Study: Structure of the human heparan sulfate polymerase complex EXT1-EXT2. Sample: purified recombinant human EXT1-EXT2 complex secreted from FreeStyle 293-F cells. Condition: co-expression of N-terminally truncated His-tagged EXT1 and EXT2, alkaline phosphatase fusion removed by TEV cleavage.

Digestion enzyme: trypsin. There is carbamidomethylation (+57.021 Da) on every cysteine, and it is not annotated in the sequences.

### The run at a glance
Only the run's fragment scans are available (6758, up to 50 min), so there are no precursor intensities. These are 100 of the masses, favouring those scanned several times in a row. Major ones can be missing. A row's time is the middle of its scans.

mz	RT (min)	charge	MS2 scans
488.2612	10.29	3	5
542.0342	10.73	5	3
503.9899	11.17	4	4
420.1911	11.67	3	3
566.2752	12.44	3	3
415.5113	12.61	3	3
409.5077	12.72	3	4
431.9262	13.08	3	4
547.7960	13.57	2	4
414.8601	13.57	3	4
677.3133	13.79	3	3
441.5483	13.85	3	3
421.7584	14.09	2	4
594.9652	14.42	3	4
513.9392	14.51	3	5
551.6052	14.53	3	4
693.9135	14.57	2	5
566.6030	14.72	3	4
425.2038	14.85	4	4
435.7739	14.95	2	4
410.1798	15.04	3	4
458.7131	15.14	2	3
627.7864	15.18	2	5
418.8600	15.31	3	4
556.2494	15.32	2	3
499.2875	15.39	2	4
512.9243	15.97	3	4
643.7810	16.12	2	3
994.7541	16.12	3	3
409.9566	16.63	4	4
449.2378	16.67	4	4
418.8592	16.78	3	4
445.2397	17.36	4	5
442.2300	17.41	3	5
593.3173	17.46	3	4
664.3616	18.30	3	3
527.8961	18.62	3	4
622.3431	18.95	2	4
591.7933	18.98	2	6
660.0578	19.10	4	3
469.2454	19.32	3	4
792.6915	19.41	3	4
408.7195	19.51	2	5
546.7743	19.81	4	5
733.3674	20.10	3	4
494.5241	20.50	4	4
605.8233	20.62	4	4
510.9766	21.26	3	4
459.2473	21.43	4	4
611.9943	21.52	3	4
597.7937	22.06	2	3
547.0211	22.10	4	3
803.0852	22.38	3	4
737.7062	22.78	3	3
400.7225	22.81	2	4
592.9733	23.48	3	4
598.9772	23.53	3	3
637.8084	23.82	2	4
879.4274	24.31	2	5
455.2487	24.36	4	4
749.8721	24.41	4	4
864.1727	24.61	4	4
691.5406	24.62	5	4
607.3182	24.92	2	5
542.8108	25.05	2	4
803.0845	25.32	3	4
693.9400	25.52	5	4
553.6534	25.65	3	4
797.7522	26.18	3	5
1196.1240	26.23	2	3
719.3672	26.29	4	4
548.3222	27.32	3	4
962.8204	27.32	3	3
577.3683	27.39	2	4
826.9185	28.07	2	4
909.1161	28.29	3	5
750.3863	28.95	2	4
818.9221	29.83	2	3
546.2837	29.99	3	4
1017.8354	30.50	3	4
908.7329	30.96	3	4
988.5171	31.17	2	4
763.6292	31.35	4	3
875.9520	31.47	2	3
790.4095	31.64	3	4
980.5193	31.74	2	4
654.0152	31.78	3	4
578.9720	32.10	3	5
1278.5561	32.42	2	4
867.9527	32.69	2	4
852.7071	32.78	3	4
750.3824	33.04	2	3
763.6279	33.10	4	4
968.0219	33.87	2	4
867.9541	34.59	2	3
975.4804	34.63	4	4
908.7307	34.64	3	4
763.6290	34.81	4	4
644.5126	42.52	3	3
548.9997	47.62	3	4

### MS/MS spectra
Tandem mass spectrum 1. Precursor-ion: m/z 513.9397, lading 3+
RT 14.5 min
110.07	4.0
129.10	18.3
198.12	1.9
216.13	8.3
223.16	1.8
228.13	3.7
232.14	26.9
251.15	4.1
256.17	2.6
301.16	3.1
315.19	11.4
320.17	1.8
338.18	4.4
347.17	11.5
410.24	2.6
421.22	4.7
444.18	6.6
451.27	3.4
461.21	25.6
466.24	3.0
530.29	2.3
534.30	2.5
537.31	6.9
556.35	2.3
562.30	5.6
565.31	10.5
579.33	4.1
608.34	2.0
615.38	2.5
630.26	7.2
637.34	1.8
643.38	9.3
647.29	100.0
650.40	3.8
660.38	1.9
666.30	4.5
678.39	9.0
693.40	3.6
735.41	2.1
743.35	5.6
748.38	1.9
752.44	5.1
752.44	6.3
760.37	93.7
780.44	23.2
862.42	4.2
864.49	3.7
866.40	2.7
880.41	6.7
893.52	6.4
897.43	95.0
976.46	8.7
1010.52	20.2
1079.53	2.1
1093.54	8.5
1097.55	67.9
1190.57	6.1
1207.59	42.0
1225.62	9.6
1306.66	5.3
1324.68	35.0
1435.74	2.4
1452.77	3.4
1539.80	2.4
Best match: SKVQSLHLWNN[+0.9840]GR
Confidence in the match: secure
Source protein: Exostosin-1 (EXT1, Q16394)
Annotation: 110.07 [imm H], 198.12 [b2-H2O], 216.13 [b2], 223.16 [internal LH-CO], 228.13 [internal VQ], 232.14 [y2], 251.15 [internal LH], 320.17 [internal SLH-H2O], 338.18 [internal SLH], 347.17 [y3], 444.18 [y4-NH3], 451.27 [internal SLHL], 461.21 [y4], 466.24 [internal QSLH], 530.29 [b5], 615.38 [a6], 630.26 [y5-NH3], 643.38 [b6], 647.29 [y5], 743.35 [y6-NH3], 752.44 [a7], 760.37 [y6], 780.44 [b7], 880.41 [y7-NH3], 893.52 [b8], 897.43 [y7], 1010.52 [y8], 1097.55 [y9], 1207.59 [y10-H2O], 1225.62 [y10], 1306.66 [y11-H2O], 1324.68 [y11], 1435.74 [y12-NH3], 1452.77 [y12], 1539.80 [precursor]

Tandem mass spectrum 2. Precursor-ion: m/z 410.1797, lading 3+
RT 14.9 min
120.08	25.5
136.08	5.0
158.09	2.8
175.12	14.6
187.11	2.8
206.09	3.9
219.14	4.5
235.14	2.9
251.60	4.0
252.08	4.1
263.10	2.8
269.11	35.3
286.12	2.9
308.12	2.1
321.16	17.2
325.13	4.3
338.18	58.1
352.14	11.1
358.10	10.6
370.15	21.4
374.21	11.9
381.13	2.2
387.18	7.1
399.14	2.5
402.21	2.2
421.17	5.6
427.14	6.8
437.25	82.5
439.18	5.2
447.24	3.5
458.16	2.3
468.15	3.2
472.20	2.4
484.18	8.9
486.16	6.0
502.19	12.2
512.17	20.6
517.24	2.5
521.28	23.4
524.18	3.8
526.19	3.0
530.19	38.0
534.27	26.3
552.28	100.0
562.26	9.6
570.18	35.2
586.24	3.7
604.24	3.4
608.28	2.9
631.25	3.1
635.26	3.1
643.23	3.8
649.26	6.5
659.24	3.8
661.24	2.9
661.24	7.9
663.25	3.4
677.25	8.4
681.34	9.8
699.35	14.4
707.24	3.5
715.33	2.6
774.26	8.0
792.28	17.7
Best match: MHTCFDVYR
Confidence in the match: secure
Source protein: Exostosin-2 (EXT2, Q93063)
Annotation: 120.08 [imm F], 136.08 [imm Y], 158.09 [y1-NH3], 175.12 [y1], 263.10 [internal FD], 269.11 [b2], 321.16 [y2-NH3], 338.18 [y2], 352.14 [b3-H2O], 370.15 [b3], 381.13 [internal HTC-H2O], 399.14 [internal HTC], 437.25 [y3], 472.20 [y7-NH3^2+], 502.19 [a4], 512.17 [b4-H2O], 524.18 [internal TCFD], 530.19 [b4], 534.27 [y4-H2O], 552.28 [y4], 649.26 [a5], 659.24 [b5-H2O], 677.25 [b5], 681.34 [y5-H2O], 699.35 [y5], 774.26 [b6-H2O], 792.28 [b6]

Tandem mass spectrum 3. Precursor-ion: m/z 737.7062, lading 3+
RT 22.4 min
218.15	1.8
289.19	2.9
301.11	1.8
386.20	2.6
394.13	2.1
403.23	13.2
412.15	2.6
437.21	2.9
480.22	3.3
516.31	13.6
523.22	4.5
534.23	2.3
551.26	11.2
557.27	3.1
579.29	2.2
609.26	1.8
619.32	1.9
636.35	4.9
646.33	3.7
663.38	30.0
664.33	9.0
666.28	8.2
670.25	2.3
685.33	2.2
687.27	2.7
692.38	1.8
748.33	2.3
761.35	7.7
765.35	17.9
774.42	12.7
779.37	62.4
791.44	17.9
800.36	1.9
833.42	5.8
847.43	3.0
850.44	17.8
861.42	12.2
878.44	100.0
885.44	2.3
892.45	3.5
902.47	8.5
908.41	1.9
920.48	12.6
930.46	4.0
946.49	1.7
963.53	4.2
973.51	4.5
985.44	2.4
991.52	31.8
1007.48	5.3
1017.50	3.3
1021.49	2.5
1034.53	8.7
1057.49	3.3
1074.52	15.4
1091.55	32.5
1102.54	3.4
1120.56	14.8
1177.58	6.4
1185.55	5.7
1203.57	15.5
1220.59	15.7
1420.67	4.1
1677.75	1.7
Best match: LGEHNIDVLEGNEQFINAAK
Confidence in the match: secure
Source protein: Trypsin (P00761, Sus scrofa), a common contaminant
Annotation: 218.15 [y2], 289.19 [y3], 301.11 [internal EGN], 386.20 [y4-NH3], 403.23 [y4], 437.21 [b4], 480.22 [internal HNID], 516.31 [y5], 534.23 [b5-NH3], 551.26 [b5], 646.33 [b6-H2O], 663.38 [y6], 761.35 [b7-H2O], 774.42 [y7-NH3], 779.37 [b7], 791.44 [y7], 850.44 [a8], 861.42 [b8-NH3], 878.44 [b8], 902.47 [y8-H2O], 920.48 [y8], 963.53 [a9], 973.51 [b9-H2O], 991.52 [b9], 1017.50 [y9-NH3], 1034.53 [y9], 1074.52 [y10-NH3], 1091.55 [y10], 1102.54 [b10-H2O], 1120.56 [b10], 1177.58 [b11], 1203.57 [y11-NH3], 1220.59 [y11], 1420.67 [b13]

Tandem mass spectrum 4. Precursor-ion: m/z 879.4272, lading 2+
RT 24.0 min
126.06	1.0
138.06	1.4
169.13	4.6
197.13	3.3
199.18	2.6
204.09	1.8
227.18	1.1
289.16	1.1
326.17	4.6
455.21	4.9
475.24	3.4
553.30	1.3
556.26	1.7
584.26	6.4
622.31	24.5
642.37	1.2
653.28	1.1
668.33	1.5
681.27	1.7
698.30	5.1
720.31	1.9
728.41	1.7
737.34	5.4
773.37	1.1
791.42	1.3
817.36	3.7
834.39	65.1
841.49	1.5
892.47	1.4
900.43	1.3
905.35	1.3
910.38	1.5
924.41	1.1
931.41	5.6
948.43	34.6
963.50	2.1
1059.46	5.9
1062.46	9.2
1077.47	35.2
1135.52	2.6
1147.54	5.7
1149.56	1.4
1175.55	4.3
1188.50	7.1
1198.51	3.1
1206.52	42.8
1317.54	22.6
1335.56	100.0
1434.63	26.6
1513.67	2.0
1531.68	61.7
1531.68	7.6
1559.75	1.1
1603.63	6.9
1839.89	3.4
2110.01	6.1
Best match: IIPVEEENPDFWNR
Confidence in the match: secure
Source protein: Alkaline phosphatase, placental type (ALPP, P05187) (or a close relative)
Annotation: 169.13 [internal PV-CO], 197.13 [internal PV], 199.18 [a2], 227.18 [b2], 289.16 [y2], 326.17 [internal PVE], 455.21 [internal PVEE], 475.24 [y3], 584.26 [internal PVEEE], 622.31 [y4], 698.30 [internal PVEEEN], 720.31 [y5-NH3], 737.34 [y5], 817.36 [y6-NH3], 834.39 [y6], 931.41 [y7-NH3], 948.43 [y7], 1059.46 [y8-H2O], 1077.47 [y8], 1188.50 [y9-H2O], 1206.52 [y9], 1317.54 [y10-H2O], 1335.56 [y10], 1434.63 [y11], 1513.67 [y12-H2O], 1531.68 [y12]

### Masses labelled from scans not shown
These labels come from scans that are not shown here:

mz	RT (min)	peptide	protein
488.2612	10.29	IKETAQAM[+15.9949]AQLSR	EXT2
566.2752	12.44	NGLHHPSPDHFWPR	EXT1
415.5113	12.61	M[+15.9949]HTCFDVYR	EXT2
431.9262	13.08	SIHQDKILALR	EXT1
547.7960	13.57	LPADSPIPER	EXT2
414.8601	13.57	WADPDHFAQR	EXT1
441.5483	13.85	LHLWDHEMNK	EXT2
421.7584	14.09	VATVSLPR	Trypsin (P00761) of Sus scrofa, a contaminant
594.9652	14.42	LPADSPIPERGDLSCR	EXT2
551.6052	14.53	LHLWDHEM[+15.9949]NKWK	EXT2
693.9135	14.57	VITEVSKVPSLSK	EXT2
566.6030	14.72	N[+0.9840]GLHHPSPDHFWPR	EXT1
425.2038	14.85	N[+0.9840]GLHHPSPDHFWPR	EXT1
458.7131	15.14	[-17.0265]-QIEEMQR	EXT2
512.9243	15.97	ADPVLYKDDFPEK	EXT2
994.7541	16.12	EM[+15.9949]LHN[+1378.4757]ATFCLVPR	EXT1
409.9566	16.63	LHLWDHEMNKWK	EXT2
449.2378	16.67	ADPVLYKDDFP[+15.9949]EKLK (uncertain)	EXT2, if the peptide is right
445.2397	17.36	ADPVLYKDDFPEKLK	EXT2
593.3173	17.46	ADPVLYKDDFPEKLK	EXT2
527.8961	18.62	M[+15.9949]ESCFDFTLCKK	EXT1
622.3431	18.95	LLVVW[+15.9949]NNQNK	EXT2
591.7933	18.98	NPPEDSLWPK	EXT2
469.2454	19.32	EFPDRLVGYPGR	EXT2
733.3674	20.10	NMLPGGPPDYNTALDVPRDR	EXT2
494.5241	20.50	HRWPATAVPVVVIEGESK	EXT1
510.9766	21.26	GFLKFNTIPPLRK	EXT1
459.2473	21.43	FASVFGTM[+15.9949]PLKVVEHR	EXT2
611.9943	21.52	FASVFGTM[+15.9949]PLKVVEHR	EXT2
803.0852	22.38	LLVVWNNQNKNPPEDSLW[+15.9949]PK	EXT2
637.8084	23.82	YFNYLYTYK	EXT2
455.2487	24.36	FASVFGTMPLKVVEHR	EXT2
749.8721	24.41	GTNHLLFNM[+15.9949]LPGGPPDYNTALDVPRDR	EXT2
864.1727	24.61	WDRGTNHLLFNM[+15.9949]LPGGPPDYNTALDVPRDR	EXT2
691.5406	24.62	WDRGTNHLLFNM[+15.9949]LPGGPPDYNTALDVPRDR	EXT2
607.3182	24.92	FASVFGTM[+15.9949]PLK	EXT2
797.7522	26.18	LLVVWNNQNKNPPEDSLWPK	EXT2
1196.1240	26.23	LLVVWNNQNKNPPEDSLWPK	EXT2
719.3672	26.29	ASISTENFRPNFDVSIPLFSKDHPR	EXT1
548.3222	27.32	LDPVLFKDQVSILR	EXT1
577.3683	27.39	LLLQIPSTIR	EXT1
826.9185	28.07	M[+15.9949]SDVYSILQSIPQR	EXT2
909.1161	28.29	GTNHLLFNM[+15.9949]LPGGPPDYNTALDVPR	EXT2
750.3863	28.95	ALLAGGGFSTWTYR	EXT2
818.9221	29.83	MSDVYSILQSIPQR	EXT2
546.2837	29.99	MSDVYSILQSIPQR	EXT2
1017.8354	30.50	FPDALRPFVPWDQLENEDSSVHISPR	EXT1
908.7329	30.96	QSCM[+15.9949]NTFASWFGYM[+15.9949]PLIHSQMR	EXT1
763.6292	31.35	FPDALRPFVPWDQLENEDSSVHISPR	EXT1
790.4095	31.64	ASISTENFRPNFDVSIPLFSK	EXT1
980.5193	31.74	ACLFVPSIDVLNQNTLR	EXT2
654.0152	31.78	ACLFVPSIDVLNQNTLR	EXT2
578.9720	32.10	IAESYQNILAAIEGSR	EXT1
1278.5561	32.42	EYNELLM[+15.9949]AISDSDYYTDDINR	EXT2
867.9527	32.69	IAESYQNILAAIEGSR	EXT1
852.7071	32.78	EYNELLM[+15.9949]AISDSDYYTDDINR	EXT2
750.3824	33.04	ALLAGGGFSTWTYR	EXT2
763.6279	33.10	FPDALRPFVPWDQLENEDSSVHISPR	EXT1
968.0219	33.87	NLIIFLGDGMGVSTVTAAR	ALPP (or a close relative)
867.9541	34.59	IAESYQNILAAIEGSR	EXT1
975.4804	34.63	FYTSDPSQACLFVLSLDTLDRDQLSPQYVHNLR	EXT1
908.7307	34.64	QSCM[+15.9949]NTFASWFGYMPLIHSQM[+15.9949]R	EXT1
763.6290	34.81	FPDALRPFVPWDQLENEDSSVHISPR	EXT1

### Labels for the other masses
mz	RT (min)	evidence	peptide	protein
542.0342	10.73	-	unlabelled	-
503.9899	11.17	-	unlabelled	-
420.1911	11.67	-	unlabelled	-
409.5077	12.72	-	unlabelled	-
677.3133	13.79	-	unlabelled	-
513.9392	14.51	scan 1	SKVQSLHLWNN[+0.9840]GR	EXT1
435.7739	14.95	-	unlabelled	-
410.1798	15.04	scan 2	MHTCFDVYR	EXT2
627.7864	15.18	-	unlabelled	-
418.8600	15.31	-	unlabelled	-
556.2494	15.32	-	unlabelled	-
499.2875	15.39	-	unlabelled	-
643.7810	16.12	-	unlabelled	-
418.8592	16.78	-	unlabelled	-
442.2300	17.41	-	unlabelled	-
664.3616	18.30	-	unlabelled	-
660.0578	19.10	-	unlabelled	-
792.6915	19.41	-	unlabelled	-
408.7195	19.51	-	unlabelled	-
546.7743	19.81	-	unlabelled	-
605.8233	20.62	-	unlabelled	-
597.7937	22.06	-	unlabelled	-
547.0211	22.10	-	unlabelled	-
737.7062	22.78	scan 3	LGEHNIDVLEGNEQFINAAK	Trypsin (P00761) of Sus scrofa, a contaminant
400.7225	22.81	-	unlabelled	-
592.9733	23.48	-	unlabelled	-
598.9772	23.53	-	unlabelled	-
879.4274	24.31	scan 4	IIPVEEENPDFWNR	ALPP (or a close relative)
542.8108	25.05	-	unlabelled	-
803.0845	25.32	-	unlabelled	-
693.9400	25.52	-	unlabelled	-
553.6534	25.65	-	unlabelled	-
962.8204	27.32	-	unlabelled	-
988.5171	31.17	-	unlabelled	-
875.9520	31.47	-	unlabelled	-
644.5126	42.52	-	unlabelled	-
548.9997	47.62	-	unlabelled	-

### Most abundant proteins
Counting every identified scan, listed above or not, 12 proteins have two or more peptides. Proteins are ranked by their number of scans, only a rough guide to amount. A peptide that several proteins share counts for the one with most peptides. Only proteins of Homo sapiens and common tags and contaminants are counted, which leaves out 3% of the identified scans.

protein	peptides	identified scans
Exostosin-2 (EXT2, Q93063)	125	709
Exostosin-1 (EXT1, Q16394)	115	454
Alkaline phosphatase, placental type (ALPP, P05187)	29	70
Trypsin (P00761, Sus scrofa), a common contaminant	6	34
Keratin, type II cytoskeletal 1 (KRT1, P04264), a common contaminant	14	17
Keratin, type I cytoskeletal 9 (KRT9, P35527), a common contaminant	10	10
Keratin, type I cytoskeletal 10 (KRT10, P13645), a common contaminant	6	6
Cytochrome c (CYCS, P62894, Bos taurus), a common contaminant	5	5
Vimentin (VIM, P08670)	3	3
Keratin, type II cytoskeletal 2 epidermal (KRT2, P35908), a common contaminant	3	3
Alpha-S1-casein (CSN1S1, P02662, Bos taurus), a common contaminant	3	3
Beta-lactoglobulin (LGB, P02754, Bos taurus), a common contaminant	2	3